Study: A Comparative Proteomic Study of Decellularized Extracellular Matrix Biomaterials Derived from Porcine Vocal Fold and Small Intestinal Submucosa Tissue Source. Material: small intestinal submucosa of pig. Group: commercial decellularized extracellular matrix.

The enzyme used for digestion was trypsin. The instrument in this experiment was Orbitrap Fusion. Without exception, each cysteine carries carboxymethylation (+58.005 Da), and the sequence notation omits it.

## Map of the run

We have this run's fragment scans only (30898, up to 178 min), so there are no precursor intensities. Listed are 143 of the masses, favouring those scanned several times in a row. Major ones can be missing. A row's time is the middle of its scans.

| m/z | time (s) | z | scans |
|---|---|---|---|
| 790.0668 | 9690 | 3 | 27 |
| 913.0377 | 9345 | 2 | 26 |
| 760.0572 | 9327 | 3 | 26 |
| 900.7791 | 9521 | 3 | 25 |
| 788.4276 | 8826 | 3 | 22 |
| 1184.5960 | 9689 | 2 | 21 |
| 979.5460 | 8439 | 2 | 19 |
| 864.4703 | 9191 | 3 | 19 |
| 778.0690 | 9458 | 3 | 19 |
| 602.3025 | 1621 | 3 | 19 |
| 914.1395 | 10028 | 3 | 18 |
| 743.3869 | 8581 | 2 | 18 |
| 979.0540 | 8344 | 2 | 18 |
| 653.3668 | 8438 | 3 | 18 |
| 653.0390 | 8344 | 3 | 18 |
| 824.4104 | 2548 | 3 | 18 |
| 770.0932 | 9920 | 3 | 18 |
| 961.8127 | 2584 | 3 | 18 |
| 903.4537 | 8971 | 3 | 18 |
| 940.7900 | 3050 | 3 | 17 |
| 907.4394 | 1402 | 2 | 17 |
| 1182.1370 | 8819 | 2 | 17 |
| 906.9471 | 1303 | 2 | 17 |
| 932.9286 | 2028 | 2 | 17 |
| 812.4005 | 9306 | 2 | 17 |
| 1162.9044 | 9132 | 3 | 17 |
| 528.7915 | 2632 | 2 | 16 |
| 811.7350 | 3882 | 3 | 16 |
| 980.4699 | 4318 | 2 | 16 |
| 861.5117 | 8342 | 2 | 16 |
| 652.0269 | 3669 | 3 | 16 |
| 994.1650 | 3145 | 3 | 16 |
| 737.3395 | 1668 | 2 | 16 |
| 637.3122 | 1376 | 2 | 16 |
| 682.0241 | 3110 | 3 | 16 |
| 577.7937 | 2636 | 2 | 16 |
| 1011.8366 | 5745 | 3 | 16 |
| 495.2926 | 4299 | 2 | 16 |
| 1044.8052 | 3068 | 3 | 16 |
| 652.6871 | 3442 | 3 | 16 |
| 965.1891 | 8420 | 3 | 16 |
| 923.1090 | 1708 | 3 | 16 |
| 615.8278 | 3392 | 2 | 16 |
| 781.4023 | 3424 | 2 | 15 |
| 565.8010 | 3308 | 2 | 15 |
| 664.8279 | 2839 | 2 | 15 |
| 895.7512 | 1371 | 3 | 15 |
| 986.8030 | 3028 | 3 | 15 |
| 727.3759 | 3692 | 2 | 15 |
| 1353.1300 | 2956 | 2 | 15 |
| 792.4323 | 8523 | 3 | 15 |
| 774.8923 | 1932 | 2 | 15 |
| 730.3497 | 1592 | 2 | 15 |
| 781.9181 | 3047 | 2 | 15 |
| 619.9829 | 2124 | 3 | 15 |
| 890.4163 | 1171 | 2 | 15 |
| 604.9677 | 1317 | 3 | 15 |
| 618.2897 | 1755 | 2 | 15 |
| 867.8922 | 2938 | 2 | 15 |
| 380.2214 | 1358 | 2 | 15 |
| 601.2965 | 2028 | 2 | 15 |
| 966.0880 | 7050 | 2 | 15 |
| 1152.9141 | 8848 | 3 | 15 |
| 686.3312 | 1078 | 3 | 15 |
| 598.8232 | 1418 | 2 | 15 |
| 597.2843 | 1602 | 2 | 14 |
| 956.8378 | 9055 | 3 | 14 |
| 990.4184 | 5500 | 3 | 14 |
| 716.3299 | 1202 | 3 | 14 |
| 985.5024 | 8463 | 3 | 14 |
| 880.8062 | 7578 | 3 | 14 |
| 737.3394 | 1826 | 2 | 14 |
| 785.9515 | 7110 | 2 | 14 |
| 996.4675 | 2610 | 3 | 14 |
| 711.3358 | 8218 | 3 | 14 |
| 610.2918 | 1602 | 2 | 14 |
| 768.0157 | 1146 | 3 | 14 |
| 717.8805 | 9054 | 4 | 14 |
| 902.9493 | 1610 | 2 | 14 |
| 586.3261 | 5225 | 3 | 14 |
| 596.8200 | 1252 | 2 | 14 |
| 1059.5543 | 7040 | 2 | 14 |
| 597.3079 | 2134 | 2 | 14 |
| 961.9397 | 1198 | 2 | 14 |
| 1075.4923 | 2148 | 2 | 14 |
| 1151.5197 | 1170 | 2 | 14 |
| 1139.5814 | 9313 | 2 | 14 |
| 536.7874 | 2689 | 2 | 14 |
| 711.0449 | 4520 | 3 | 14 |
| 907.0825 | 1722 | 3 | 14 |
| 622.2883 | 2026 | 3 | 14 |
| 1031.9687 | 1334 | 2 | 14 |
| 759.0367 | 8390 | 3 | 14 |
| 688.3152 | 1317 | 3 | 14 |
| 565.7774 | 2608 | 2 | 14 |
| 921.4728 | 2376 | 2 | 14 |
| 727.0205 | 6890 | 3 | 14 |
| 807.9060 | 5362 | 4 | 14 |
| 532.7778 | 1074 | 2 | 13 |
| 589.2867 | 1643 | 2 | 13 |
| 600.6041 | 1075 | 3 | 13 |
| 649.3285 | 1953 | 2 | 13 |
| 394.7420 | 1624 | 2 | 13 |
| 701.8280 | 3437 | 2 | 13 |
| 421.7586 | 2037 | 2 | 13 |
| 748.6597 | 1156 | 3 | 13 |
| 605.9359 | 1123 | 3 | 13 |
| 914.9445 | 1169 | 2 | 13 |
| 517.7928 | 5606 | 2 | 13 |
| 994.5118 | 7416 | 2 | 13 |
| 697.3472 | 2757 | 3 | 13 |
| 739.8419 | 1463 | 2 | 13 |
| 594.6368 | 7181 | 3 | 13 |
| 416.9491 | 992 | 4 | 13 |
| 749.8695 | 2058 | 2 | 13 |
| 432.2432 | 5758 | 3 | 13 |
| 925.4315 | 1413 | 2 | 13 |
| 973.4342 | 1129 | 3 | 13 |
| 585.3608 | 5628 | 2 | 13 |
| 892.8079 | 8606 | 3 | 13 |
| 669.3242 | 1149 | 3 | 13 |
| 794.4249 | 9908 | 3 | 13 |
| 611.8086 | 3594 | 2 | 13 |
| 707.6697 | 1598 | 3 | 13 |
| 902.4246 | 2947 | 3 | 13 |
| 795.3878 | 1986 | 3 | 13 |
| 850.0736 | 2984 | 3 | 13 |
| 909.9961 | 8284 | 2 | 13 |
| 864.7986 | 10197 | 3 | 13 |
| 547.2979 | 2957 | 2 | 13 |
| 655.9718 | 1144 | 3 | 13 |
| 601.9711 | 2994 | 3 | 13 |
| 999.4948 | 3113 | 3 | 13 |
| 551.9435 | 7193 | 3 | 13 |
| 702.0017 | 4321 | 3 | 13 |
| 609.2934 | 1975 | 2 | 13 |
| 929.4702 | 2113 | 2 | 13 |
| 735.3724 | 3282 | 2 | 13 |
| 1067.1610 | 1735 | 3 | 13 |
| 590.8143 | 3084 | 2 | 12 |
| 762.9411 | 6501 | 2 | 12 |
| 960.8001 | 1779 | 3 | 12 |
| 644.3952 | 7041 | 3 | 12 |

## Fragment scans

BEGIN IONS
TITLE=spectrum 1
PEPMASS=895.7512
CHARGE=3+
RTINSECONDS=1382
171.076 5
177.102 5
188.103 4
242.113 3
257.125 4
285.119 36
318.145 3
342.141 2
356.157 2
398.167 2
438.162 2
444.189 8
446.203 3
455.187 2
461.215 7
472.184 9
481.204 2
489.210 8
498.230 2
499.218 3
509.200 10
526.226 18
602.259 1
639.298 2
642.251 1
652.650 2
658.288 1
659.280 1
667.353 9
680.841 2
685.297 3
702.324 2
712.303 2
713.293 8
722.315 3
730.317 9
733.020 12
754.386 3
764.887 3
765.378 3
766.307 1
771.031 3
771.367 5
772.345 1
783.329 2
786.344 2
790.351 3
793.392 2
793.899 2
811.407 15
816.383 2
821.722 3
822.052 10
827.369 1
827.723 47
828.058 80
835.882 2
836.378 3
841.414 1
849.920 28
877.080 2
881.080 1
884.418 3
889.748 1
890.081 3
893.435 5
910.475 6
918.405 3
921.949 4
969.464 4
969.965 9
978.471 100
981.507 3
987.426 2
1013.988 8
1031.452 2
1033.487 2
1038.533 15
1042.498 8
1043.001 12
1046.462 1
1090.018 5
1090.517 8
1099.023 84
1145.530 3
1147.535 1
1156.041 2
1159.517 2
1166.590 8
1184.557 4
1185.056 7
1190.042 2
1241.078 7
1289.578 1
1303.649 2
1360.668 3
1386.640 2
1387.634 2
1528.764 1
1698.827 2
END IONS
Peaks accounted for:
171.076  internal P[Oxidation]G
177.102  a2
242.113  internal P[Oxidation]GA
257.125  internal QGA
285.119  internal P[Oxidation]GN
318.145  b3
342.141  internal GNP[Oxidation]G
356.157  internal NP[Oxidation]GA
398.167  internal P[Oxidation]GNP[Oxidation]
455.187  internal P[Oxidation]GNP[Oxidation]G
461.215  a5
472.184  b5-17
489.210  b5
499.218  internal P[Oxidation]GAP[Oxidation]GS
526.226  internal P[Oxidation]GNP[Oxidation]GA
602.259  b6
642.251  b7-17
659.280  b7
667.353  y7
680.841  y15^2
702.324  a8
712.303  b8-18
713.293  b8-17
730.317  b8
754.386  y8
764.887  y17^2
793.392  y18^2
793.899  y18^2 M+1
811.407  y9
827.723  y28^3
828.058  y28^3 M+1
841.414  y19-17^2
849.920  y19^2
889.748  precursor-18^3
890.081  precursor-17^3
893.435  y20^2
910.475  y10
921.949  y21^2
969.464  y22-18^2
969.965  y22-17^2
978.471  y22^2
981.507  y11
987.426  b11
1013.988  y23^2
1033.487  y24-18^2
1038.533  y12
1042.498  y24^2
1043.001  y24^2 M+1
1090.018  y25-18^2
1090.517  y25-17^2
1099.023  y25^2
1147.535  y26-17^2
1156.041  y26^2
1166.590  y13
1184.557  y27^2
1185.056  y27^2 M+1
1241.078  y28^2
1303.649  y14
1360.668  y15
1528.764  y17
1698.827  y19
Interpretation: GFP[Oxidation]GNP[Oxidation]GAP[Oxidation]GSP[Oxidation]GPAGHQGAVGSP[Oxidation]GPAGPR [likely, 65%]

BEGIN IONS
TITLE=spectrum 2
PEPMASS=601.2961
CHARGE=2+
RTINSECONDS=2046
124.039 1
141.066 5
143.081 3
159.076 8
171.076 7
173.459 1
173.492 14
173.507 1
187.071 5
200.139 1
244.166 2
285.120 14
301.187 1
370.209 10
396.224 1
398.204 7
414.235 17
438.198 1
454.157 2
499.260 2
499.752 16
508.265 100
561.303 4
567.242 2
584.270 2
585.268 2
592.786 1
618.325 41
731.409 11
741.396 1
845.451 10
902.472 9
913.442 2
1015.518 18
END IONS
Peaks accounted for:
143.081  internal P[Oxidation]G-28
159.076  a2
171.076  internal P[Oxidation]G
187.071  b2
244.166  y2
285.120  internal P[Oxidation]GN
301.187  y3
396.224  y4-18
398.204  internal P[Oxidation]GNI
414.235  y4
454.157  b5-17
499.752  y10-17^2
508.265  y10^2
561.303  y5
567.242  b6-17
584.270  b6
592.786  precursor-17^2
618.325  y6
731.409  y7
845.451  y8
902.472  y9
1015.518  y10
Interpretation: GEP[Oxidation]GNIGFP[Oxidation]GPK [probable, 90%]

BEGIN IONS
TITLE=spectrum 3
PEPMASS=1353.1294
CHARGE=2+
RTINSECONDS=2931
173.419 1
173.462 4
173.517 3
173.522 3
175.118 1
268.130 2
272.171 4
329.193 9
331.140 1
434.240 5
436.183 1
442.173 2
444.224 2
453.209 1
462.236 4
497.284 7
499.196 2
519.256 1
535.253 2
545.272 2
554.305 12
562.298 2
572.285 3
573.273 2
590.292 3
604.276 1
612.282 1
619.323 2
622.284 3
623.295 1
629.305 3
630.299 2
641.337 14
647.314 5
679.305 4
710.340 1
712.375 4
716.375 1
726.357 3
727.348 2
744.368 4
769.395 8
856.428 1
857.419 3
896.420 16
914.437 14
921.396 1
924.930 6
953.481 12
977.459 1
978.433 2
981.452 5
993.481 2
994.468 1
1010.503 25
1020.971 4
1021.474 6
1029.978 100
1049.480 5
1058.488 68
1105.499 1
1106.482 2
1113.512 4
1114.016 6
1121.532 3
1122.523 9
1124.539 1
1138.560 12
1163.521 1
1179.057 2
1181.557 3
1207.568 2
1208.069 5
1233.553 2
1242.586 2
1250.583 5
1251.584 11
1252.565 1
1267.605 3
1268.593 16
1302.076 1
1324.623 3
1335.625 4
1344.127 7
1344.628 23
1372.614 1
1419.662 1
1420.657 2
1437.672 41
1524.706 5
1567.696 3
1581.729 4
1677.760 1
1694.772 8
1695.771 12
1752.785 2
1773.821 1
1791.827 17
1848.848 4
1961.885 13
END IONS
Peaks accounted for:
175.118  y1
268.130  internal GPP[Oxidation]
272.171  y2
329.193  y3
331.140  b4-18
434.240  a5
444.224  b5-18
462.236  b5
497.284  y5
535.253  internal PP[Oxidation]GPP[Oxidation]G
554.305  y6
562.298  a6
572.285  b6-18
573.273  b6-17
590.292  b6
619.323  a7
629.305  b7-18
641.337  y7
647.314  b7
710.340  y16-18^2
712.375  y8
716.375  a8
726.357  b8-18
727.348  b8-17
744.368  b8
769.395  y9
856.428  y10
857.419  b9
896.420  y20^2
914.437  b10
924.930  y21^2
953.481  y11
981.452  y22^2
993.481  b11-18
994.468  b11-17
1010.503  y12
1020.971  y23-18^2
1021.474  y23-17^2
1029.978  y23^2
1049.480  y24-18^2
1058.488  y24^2
1113.512  y25-18^2
1114.016  y25-18^2 M+1
1121.532  y13-17
1122.523  y25^2
1124.539  b12
1138.560  y13
1179.057  y26^2
1181.557  b13
1207.568  y27^2
1250.583  b14-18
1267.605  y14
1268.593  b14
1324.623  y15
1344.127  precursor-18^2
1344.628  precursor-17^2
1419.662  y16-18
1420.657  b16-18
1437.672  y16
1524.706  y17
1567.696  b17
1581.729  y18
1677.760  b18-18
1694.772  y19
1695.771  b18
1752.785  b19
1773.821  y20-18
1791.827  y20
1848.848  y21
1961.885  y22
Interpretation: GFSGLQGPP[Oxidation]GPP[Oxidation]GSP[Oxidation]GEQGPSGASGPAGPR [likely, 75%]

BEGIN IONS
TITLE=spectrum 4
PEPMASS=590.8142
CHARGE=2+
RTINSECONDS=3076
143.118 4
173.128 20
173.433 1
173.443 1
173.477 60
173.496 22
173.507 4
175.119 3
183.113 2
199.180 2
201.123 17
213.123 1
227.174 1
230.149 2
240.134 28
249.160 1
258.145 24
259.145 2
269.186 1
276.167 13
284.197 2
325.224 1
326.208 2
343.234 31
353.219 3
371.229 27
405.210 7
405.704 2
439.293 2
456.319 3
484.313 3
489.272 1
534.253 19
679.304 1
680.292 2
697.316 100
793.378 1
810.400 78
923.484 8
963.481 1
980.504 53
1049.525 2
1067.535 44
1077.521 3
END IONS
Peaks accounted for:
173.128  a2
175.119  y1
183.113  b2-18
199.180  internal LI-28
201.123  b2
227.174  internal LI
230.149  a3
240.134  b3-18
258.145  b3
276.167  y2
284.197  internal GLI
343.234  a4
353.219  b4-18
371.229  b4
405.210  y3
405.704  y6^2
456.319  a5
484.313  b5
534.253  y4
679.304  y5-18
680.292  y5-17
697.316  y5
793.378  y6-17
810.400  y6
923.484  y7
963.481  y8-17
980.504  y8
1049.525  y9-18
1067.535  y9
Interpretation: ISGLIYEETR [confident, 99%]

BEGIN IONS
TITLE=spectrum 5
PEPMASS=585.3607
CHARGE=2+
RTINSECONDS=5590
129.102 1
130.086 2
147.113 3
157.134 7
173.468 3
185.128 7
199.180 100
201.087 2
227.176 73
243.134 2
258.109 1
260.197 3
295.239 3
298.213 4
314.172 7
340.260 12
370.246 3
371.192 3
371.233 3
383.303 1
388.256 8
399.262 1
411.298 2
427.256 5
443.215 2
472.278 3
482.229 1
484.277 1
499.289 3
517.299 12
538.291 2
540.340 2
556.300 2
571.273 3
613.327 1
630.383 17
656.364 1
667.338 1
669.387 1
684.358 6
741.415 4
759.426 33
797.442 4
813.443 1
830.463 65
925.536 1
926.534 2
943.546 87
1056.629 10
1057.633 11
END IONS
Peaks accounted for:
129.102  y1-18
130.086  y1-17
147.113  y1
157.134  internal LA-28
185.128  internal LA
199.180  a2
201.087  internal AE
227.176  b2
243.134  internal EL
258.109  internal EQ
260.197  y2
298.213  internal LLA
314.172  internal LAE
340.260  b3
370.246  y3-18
371.192  internal LEQ
371.233  y3-17
383.303  a4
388.256  y3
411.298  b4
427.256  internal LLAE
443.215  internal AELE
472.278  y8^2
484.277  internal LEQL
499.289  y4-18
517.299  y4
540.340  b5
630.383  y5
741.415  y6-18
759.426  y6
813.443  y7-17
830.463  y7
925.536  y8-18
943.546  y8
1056.629  y9
1057.633  y9 M+1
Interpretation: ILLAELEQLK [confident, 99%]

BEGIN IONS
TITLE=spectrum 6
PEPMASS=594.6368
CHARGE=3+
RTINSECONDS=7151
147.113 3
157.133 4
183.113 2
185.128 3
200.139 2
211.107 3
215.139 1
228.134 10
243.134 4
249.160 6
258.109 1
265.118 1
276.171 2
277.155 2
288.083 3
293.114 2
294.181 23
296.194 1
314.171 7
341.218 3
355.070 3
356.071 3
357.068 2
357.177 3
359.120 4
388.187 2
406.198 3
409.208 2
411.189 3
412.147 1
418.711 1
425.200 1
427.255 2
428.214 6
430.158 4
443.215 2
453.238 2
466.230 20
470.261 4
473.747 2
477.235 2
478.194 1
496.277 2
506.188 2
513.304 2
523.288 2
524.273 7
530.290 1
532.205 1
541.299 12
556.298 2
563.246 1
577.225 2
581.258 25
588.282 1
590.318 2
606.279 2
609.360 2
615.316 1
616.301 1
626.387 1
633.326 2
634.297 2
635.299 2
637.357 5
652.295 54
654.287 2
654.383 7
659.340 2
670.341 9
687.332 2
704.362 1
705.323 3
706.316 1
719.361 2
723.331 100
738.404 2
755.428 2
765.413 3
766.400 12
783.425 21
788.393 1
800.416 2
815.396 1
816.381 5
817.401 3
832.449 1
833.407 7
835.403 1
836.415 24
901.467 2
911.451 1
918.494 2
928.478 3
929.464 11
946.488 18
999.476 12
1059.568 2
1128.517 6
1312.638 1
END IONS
Peaks accounted for:
147.113  y1
157.133  internal AI-28
185.128  internal AI
200.139  a2
211.107  b2-17
215.139  internal LE-28
228.134  b2
243.134  internal LE
258.109  internal AAD
265.118  internal EY-28
276.171  y2-18
277.155  y2-17
288.083  internal DGD
293.114  internal EY
294.181  y2
314.171  internal LEA
341.218  b3
357.177  internal NLE
359.120  internal ADGD
388.187  internal IEY-18
406.198  internal IEY
409.208  y3
418.711  y8^2
427.255  internal LEAI
428.214  internal NLEA
443.215  internal EAIE
453.238  b4-17
466.230  y4
470.261  b4
477.235  internal AIEY
513.304  a5
523.288  b5-18
524.273  b5-17
541.299  b5
563.246  y5-18
581.258  y5
626.387  a6
637.357  b6-17
652.295  y6
654.383  b6
705.323  y7-18
723.331  y7
755.428  a7
765.413  b7-18
766.400  b7-17
783.425  b7
836.415  y8
918.494  a8
928.478  b8-18
929.464  b8-17
946.488  b8
999.476  y9
1059.568  b9
1128.517  y10
1312.638  y12
Interpretation: LNLEAIEYLAADGDFK [confident, 99%]

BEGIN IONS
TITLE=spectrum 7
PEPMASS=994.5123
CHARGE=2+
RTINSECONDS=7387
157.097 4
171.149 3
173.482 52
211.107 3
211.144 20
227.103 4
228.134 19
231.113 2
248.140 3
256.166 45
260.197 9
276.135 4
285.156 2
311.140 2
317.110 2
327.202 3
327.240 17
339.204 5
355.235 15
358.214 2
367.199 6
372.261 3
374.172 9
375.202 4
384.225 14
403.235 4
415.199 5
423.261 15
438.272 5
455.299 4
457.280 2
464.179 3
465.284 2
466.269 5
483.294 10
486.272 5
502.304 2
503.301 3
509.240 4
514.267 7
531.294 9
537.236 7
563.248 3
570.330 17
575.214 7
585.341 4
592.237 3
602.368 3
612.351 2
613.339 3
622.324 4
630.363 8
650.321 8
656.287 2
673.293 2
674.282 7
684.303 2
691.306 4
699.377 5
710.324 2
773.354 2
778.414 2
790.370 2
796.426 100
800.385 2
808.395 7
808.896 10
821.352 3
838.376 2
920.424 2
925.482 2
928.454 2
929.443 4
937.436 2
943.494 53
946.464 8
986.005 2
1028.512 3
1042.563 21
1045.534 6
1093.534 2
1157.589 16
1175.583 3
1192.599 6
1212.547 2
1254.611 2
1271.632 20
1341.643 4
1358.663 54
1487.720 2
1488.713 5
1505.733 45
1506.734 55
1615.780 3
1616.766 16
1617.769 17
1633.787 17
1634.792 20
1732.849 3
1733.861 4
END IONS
Peaks accounted for:
157.097  b2
227.103  internal PE
228.134  internal VQ
248.140  internal QF-28
256.166  b3
260.197  y2
276.135  internal QF
311.140  internal FY
317.110  internal SND
327.202  internal VVQ
327.240  a4
355.235  b4
374.172  internal FPE
375.202  internal VQF
384.225  internal GVVQ
423.261  y3
455.299  a5
464.179  internal FSND
465.284  b5-18
466.269  b5-17
483.294  b5
537.236  internal PEFY
570.330  y4
602.368  a6
612.351  b6-18
613.339  b6-17
630.363  b6
650.321  internal PEFYL
699.377  y5
778.414  y6-18
796.426  y6
808.395  y13-18^2
808.896  y13-18^2 M+1
925.482  y7-18
928.454  b9-18
929.443  b9-17
943.494  y7
946.464  b9
986.005  precursor-17^2
1028.512  b10-17
1042.563  y8
1045.534  b10
1157.589  y9
1175.583  b11-17
1192.599  b11
1254.611  y10-17
1271.632  y10
1341.643  y11-17
1358.663  y11
1487.720  y12-18
1488.713  y12-17
1505.733  y12
1506.734  y12 M+1
1615.780  y13-18
1616.766  y13-17
1617.769  y13-17 M+1
1633.787  y13
1634.792  y13 M+1
1732.849  y14
1733.861  y14 M+1
Interpretation: VGVVQFSNDVFPEFYLK [confident, 99%]

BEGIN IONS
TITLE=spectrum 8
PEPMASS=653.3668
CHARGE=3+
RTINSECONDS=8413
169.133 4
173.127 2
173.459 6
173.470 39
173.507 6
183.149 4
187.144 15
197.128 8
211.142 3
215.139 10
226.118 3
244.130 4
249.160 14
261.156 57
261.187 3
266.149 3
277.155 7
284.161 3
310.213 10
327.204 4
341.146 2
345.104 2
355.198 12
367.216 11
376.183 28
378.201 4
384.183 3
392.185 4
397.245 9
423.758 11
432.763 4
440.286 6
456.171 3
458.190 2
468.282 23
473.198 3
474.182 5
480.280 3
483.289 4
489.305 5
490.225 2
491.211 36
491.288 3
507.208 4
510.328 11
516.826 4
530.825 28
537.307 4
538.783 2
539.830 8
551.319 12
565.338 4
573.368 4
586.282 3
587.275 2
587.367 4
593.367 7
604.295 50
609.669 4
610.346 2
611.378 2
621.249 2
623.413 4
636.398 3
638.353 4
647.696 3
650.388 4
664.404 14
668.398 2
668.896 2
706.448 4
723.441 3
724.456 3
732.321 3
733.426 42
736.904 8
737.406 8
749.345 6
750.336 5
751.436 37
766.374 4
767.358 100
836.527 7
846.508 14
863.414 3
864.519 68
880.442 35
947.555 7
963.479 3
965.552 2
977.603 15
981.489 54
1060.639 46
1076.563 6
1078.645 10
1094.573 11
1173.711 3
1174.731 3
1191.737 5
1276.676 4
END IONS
Peaks accounted for:
169.133  internal PV-28
183.149  a2
187.144  internal LT-28
197.128  internal PV
211.142  b2
215.139  internal LT
244.130  y2-17
249.160  internal LY-28
261.156  y2
266.149  internal PVS-18
277.155  internal LY
284.161  internal PVS
310.213  internal LPV
327.204  a4
345.104  internal DN[Deamidated]N
355.198  b4
376.183  y3
378.201  internal TLY
384.183  y6^2
392.185  internal YLD
397.245  internal LPVS
440.286  a5
458.190  internal LDN[Deamidated]N
468.282  b5
473.198  y4-18
474.182  y4-17
491.211  y4
491.288  internal LTLY
507.208  internal YLDN[Deamidated]
510.328  internal PVSLL
538.783  y9-18^2
551.319  internal PSGLPV
565.338  b6
586.282  y5-18
604.295  y5
611.378  internal PVSLLT
647.696  precursor-17^3
664.404  b7
723.441  a8
733.426  b8-18
736.904  y13-18^2
737.406  y13-18^2 M+1
749.345  y6-18
750.336  y6-17
751.436  b8
767.358  y6
836.527  a9
846.508  b9-18
863.414  y7-17
864.519  b9
880.442  y7
963.479  y8-18
977.603  b10
981.489  y8
1060.639  b11-18
1076.563  y9-18
1078.645  b11
1094.573  y9
1191.737  b12
1276.676  y11-18
Interpretation: LPSGLPVSLLTLYLDN[Deamidated]NK [probable, 95%]

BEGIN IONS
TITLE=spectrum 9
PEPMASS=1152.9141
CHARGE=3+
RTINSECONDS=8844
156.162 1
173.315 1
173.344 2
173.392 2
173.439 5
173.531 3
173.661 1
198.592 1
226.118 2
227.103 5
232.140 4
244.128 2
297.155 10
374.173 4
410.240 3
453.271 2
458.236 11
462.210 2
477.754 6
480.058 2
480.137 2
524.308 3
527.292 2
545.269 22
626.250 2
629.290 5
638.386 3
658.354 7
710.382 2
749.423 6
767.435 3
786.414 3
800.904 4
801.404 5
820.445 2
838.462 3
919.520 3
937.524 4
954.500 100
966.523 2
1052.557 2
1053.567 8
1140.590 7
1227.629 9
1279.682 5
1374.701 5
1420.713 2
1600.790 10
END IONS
Peaks accounted for:
226.118  b3-18
227.103  internal PE
232.140  y2
244.128  b3
297.155  b4-18
374.173  internal PEF
410.240  internal PAQI
453.271  internal PLLE
458.236  y4
477.754  y9^2
524.308  internal PLLEA
527.292  y10^2
545.269  y5
638.386  b7
658.354  y6
749.423  b8-18
767.435  b8
786.414  y7
800.904  y15^2
801.404  y15^2 M+1
820.445  b9-18
838.462  b9
919.520  b10-18
937.524  b10
954.500  y9
1052.557  b11
1053.567  y10
1140.590  y11
1227.629  y12
1279.682  b13
1374.701  y13
1420.713  b15-17
1600.790  y15
Interpretation: AATAPLLEAVDNLSAFASNPEFSSVPAQISPEGR [confident, 99%]

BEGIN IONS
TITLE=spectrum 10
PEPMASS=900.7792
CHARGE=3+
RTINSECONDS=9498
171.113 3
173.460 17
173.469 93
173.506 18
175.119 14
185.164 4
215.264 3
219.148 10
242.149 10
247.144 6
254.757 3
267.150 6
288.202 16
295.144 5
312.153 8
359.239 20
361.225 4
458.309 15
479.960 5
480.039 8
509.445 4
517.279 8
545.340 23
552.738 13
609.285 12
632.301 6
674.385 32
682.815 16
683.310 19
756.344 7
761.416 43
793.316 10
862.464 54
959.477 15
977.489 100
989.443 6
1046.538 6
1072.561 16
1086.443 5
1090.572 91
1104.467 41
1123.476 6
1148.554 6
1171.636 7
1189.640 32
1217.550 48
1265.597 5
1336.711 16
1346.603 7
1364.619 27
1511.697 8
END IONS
Peaks accounted for:
171.113  b2
175.119  y1
219.148  internal FV-28
242.149  b3
247.144  internal FV
267.150  internal FF-28
288.202  y2
295.144  internal FF
312.153  internal PVD
359.239  y3
458.309  y4
517.279  b5
545.340  y5
632.301  b6
674.385  y6
761.416  y7
793.316  b7
862.464  y8
959.477  y9-18
977.489  y9
989.443  b9
1072.561  y10-18
1086.443  b10-18
1090.572  y10
1104.467  b10
1171.636  y11-18
1189.640  y11
1217.550  b11
1336.711  y12
1346.603  b12-18
1364.619  b12
1511.697  b13
Interpretation: AVAFQDCPVDLFFVLDTSESVALR [confident, 99%]

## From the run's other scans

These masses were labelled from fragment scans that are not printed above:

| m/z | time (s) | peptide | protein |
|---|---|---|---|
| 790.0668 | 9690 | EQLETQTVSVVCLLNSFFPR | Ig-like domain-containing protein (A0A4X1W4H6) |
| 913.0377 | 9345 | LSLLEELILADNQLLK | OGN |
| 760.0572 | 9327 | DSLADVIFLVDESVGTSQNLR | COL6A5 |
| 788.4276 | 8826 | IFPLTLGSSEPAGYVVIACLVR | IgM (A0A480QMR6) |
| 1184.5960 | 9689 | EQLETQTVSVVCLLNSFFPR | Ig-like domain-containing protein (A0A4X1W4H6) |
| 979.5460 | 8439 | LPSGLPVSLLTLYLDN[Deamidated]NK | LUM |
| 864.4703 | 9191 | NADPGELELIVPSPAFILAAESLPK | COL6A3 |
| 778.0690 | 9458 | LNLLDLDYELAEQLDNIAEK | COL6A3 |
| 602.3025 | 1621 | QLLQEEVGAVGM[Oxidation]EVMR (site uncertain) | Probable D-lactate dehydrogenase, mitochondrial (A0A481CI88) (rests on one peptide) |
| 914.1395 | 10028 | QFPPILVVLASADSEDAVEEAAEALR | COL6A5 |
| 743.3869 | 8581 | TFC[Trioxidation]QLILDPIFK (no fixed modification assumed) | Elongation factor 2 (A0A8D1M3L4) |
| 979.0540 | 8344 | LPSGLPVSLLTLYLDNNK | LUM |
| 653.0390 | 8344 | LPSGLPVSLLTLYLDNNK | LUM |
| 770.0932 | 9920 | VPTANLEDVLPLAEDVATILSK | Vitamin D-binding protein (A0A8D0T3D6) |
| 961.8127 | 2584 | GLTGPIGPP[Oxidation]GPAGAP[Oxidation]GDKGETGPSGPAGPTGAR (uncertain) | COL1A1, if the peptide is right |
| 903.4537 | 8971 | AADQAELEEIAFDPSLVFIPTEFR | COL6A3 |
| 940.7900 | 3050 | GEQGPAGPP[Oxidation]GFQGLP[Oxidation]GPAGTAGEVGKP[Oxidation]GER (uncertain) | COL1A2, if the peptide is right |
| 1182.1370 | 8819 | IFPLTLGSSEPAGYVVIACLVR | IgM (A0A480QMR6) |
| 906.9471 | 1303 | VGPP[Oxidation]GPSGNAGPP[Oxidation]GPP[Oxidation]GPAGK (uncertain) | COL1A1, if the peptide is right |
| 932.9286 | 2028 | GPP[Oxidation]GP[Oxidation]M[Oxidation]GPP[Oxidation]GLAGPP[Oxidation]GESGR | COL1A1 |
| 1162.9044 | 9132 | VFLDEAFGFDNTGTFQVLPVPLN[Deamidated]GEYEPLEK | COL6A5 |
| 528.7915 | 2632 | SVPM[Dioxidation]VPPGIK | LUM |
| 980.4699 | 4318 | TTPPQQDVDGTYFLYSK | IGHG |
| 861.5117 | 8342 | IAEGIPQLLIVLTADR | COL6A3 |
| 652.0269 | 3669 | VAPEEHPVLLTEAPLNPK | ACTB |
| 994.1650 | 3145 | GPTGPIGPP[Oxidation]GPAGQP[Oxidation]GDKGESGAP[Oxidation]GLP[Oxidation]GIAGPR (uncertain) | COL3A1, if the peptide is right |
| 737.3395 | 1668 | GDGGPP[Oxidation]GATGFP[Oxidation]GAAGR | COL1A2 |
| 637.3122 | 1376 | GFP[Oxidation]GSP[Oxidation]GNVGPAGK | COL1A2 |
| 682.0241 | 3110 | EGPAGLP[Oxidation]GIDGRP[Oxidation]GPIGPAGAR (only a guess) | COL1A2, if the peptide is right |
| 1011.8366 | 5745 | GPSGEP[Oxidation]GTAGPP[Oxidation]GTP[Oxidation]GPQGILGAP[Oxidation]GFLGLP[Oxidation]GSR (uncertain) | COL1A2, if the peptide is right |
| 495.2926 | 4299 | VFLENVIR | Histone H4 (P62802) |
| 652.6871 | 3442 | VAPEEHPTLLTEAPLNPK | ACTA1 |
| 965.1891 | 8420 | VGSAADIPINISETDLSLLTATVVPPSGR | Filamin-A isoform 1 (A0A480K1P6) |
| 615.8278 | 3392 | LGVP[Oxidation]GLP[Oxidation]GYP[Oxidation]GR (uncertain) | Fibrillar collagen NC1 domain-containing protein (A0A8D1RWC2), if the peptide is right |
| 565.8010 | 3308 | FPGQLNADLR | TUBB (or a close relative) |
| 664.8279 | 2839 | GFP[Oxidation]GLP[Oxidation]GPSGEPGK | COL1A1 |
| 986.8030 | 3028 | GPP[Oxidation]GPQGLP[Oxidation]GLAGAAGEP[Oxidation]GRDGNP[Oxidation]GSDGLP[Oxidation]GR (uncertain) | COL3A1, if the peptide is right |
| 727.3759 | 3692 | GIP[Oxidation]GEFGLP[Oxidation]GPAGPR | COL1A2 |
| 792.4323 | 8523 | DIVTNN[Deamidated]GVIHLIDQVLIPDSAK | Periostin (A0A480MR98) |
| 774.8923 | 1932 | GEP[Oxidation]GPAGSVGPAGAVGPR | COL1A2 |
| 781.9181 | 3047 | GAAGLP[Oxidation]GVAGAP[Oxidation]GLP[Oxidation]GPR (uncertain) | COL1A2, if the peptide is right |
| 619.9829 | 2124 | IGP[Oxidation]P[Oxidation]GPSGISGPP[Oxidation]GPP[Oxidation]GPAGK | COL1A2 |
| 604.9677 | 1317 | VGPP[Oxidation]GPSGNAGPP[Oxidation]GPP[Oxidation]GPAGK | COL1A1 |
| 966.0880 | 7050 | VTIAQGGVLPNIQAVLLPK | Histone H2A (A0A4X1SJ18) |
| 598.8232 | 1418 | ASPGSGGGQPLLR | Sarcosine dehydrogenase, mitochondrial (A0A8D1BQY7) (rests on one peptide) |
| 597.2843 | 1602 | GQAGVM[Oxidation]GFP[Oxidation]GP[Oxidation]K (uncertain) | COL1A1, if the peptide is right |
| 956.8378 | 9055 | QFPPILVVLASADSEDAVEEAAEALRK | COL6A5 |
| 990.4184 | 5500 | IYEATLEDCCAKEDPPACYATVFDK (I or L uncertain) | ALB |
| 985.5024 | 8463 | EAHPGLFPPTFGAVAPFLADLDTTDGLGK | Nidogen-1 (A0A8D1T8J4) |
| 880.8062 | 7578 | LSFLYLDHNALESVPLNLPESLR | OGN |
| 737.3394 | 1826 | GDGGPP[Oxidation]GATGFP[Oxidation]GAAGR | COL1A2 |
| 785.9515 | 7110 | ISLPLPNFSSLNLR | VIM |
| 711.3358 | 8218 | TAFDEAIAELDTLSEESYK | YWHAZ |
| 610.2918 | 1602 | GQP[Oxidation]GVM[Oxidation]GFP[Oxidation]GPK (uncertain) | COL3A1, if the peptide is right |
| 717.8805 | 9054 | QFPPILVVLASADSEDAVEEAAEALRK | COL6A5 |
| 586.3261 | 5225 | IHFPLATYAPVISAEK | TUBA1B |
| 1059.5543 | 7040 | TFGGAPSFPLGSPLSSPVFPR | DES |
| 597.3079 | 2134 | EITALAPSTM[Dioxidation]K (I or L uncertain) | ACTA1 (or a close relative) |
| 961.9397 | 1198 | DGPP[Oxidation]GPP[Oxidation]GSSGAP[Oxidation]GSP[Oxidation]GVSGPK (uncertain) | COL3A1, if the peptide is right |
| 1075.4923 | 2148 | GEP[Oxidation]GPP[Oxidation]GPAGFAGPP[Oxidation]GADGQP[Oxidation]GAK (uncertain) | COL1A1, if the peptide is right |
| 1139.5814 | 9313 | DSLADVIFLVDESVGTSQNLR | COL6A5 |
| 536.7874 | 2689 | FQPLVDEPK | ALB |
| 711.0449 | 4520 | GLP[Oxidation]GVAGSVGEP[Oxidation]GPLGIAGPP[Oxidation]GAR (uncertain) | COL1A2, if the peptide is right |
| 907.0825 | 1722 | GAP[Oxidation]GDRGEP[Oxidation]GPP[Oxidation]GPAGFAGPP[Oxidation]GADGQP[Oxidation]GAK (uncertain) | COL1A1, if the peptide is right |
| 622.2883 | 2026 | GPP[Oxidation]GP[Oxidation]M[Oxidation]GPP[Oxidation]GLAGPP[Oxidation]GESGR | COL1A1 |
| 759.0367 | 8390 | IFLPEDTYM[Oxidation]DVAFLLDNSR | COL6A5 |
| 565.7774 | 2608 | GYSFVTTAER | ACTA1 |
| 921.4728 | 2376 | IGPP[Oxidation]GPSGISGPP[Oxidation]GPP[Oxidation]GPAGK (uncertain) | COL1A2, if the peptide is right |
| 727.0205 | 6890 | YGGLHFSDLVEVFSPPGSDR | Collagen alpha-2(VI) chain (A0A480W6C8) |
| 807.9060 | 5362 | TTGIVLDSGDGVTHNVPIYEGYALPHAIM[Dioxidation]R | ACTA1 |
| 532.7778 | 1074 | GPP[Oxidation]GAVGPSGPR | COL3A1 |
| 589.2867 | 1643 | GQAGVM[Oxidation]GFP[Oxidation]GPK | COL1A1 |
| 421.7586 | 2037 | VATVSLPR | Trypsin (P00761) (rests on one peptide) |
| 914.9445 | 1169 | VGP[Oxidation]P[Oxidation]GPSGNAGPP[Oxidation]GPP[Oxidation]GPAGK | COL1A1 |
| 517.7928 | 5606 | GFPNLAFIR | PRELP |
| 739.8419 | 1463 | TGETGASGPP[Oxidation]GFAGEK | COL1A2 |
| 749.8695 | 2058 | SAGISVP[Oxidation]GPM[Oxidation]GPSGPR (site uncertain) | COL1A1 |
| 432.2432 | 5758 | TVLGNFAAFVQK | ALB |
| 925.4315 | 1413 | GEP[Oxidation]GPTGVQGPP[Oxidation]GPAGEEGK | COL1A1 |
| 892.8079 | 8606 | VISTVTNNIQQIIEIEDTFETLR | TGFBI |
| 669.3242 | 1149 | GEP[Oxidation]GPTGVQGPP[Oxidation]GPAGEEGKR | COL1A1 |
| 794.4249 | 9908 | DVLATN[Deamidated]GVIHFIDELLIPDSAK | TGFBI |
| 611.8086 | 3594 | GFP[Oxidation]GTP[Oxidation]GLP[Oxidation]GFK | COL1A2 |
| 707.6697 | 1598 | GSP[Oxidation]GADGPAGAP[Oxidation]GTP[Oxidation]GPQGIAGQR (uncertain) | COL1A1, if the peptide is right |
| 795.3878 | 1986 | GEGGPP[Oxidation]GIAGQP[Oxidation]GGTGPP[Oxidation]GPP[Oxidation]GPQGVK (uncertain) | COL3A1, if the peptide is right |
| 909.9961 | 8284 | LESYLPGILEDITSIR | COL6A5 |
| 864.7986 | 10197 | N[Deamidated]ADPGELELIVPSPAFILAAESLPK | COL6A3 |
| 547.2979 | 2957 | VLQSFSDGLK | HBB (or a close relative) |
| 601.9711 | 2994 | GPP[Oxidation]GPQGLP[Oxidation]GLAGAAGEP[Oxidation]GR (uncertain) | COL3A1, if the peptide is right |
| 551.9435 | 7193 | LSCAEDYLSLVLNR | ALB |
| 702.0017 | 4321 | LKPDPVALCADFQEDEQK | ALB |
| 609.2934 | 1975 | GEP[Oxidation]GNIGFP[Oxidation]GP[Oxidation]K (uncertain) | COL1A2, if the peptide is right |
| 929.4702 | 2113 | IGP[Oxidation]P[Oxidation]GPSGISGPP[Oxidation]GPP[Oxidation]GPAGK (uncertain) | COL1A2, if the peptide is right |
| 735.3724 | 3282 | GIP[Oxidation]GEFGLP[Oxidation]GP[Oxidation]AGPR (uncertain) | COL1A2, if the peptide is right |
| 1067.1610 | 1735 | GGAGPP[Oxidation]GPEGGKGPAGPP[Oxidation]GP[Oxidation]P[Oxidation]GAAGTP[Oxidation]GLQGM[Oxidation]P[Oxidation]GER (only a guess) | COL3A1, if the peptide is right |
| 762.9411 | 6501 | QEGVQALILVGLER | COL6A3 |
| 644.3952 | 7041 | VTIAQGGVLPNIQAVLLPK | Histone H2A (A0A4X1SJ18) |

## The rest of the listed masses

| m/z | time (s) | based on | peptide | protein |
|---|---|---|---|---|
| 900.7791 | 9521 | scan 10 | AVAFQDCPVDLFFVLDTSESVALR | Collagen alpha-1(VI) chain (A0A480QX91) |
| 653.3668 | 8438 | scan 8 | LPSGLPVSLLTLYLDN[Deamidated]NK | LUM |
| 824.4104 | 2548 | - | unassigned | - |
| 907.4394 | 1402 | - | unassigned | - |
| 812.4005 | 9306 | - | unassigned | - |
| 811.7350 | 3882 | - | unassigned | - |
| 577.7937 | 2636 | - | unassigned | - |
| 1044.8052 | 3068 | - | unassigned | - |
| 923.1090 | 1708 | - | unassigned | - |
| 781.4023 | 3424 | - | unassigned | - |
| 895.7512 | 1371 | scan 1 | GFP[Oxidation]GNP[Oxidation]GAP[Oxidation]GSP[Oxidation]GPAGHQGAVGSP[Oxidation]GPAGPR (uncertain) | COL3A1, if the peptide is right |
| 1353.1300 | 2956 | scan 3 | GFSGLQGPP[Oxidation]GPP[Oxidation]GSP[Oxidation]GEQGPSGASGPAGPR (uncertain) | COL1A1, if the peptide is right |
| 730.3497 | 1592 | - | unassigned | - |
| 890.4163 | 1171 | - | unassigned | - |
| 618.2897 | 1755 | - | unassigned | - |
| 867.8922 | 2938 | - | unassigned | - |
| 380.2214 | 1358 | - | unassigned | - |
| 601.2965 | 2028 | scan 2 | GEP[Oxidation]GNIGFP[Oxidation]GPK | COL1A2 |
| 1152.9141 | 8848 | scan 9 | AATAPLLEAVDNLSAFASNPEFSSVPAQISPEGR | TLN1 |
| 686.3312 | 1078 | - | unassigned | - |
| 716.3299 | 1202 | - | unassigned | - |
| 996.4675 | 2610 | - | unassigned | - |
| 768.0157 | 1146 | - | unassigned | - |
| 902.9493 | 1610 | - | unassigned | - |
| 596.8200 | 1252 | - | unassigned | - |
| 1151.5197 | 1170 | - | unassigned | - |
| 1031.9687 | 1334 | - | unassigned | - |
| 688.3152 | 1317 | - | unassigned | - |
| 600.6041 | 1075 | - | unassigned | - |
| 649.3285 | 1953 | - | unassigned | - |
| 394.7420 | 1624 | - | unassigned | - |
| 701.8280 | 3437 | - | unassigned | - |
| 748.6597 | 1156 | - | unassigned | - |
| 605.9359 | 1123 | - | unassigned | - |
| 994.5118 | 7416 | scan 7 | VGVVQFSNDVFPEFYLK | COL6A3 |
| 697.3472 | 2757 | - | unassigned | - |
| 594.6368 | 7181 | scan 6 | LNLEAIEYLAADGDFK | a variant or close relative of LGALS1 |
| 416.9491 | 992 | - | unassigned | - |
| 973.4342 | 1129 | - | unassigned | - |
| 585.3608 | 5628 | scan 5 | ILLAELEQLK | VIM |
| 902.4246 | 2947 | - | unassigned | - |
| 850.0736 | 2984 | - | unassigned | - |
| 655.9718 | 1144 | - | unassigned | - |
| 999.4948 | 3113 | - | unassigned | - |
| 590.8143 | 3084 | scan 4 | ISGLIYEETR | Histone H4 (P62802) |
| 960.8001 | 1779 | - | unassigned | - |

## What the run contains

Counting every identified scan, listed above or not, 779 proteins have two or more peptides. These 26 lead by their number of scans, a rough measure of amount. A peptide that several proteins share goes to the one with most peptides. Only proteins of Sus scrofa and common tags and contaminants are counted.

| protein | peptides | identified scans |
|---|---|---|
| Collagen alpha-3(VI) chain (COL6A3, A0A8D0XST9) | 125 | 1195 |
| Collagen type I alpha 1 chain (COL1A1, A0A8D1NJM6) | 45 | 852 |
| Collagen type I alpha 2 chain (COL1A2, A0A8W4FM91) | 44 | 759 |
| Collagen alpha-5(VI) chain (COL6A5, A0A8D1H7U8) | 98 | 720 |
| Collagen type III alpha 1 chain (COL3A1, A0A8D2BLC3) | 46 | 543 |
| Albumin (ALB, P08835) | 53 | 535 |
| Collagen alpha-1(VI) chain (A0A480QX91) | 46 | 430 |
| Filamin-A isoform 1 (A0A480K1P6) | 83 | 398 |
| Collagen alpha-2(VI) chain (A0A480W6C8) | 32 | 370 |
| Vimentin (VIM, P02543) | 40 | 365 |
| Myosin-11 (A0A8D1AHE1) | 100 | 364 |
| Mimecan (OGN, A0A8D0X3E2) | 22 | 361 |
| Actin, alpha skeletal muscle (ACTA1, P68137) | 26 | 345 |
| Decorin (DCN, Q9XSD9) | 24 | 339 |
| Desmin (DES, P02540) | 34 | 326 |
| Collagen alpha-1(XIV) chain (A0A480NIR7) | 52 | 266 |
| Lumican (LUM, A0A8D1H059) | 13 | 255 |
| Hemoglobin subunit beta (HBB, P02067) | 14 | 195 |
| Tubulin beta chain (TUBB, Q767L7) | 29 | 179 |
| Transforming growth factor-beta-induced protein ig-h3 (TGFBI, O11780) | 23 | 158 |
| Tubulin alpha-1B chain (TUBA1B, Q2XVP4) | 19 | 149 |
| Talin 1 (TLN1, A0A8D0MJU2) | 50 | 143 |
| Histone H2B (H2BC9, A0A8D0R4J0) | 30 | 140 |
| Histone H4 (P62802) | 13 | 138 |
| Annexin A2 (ANXA2, P19620) | 22 | 137 |
| Ig-like domain-containing protein (A0A4X1W4H6) | 11 | 137 |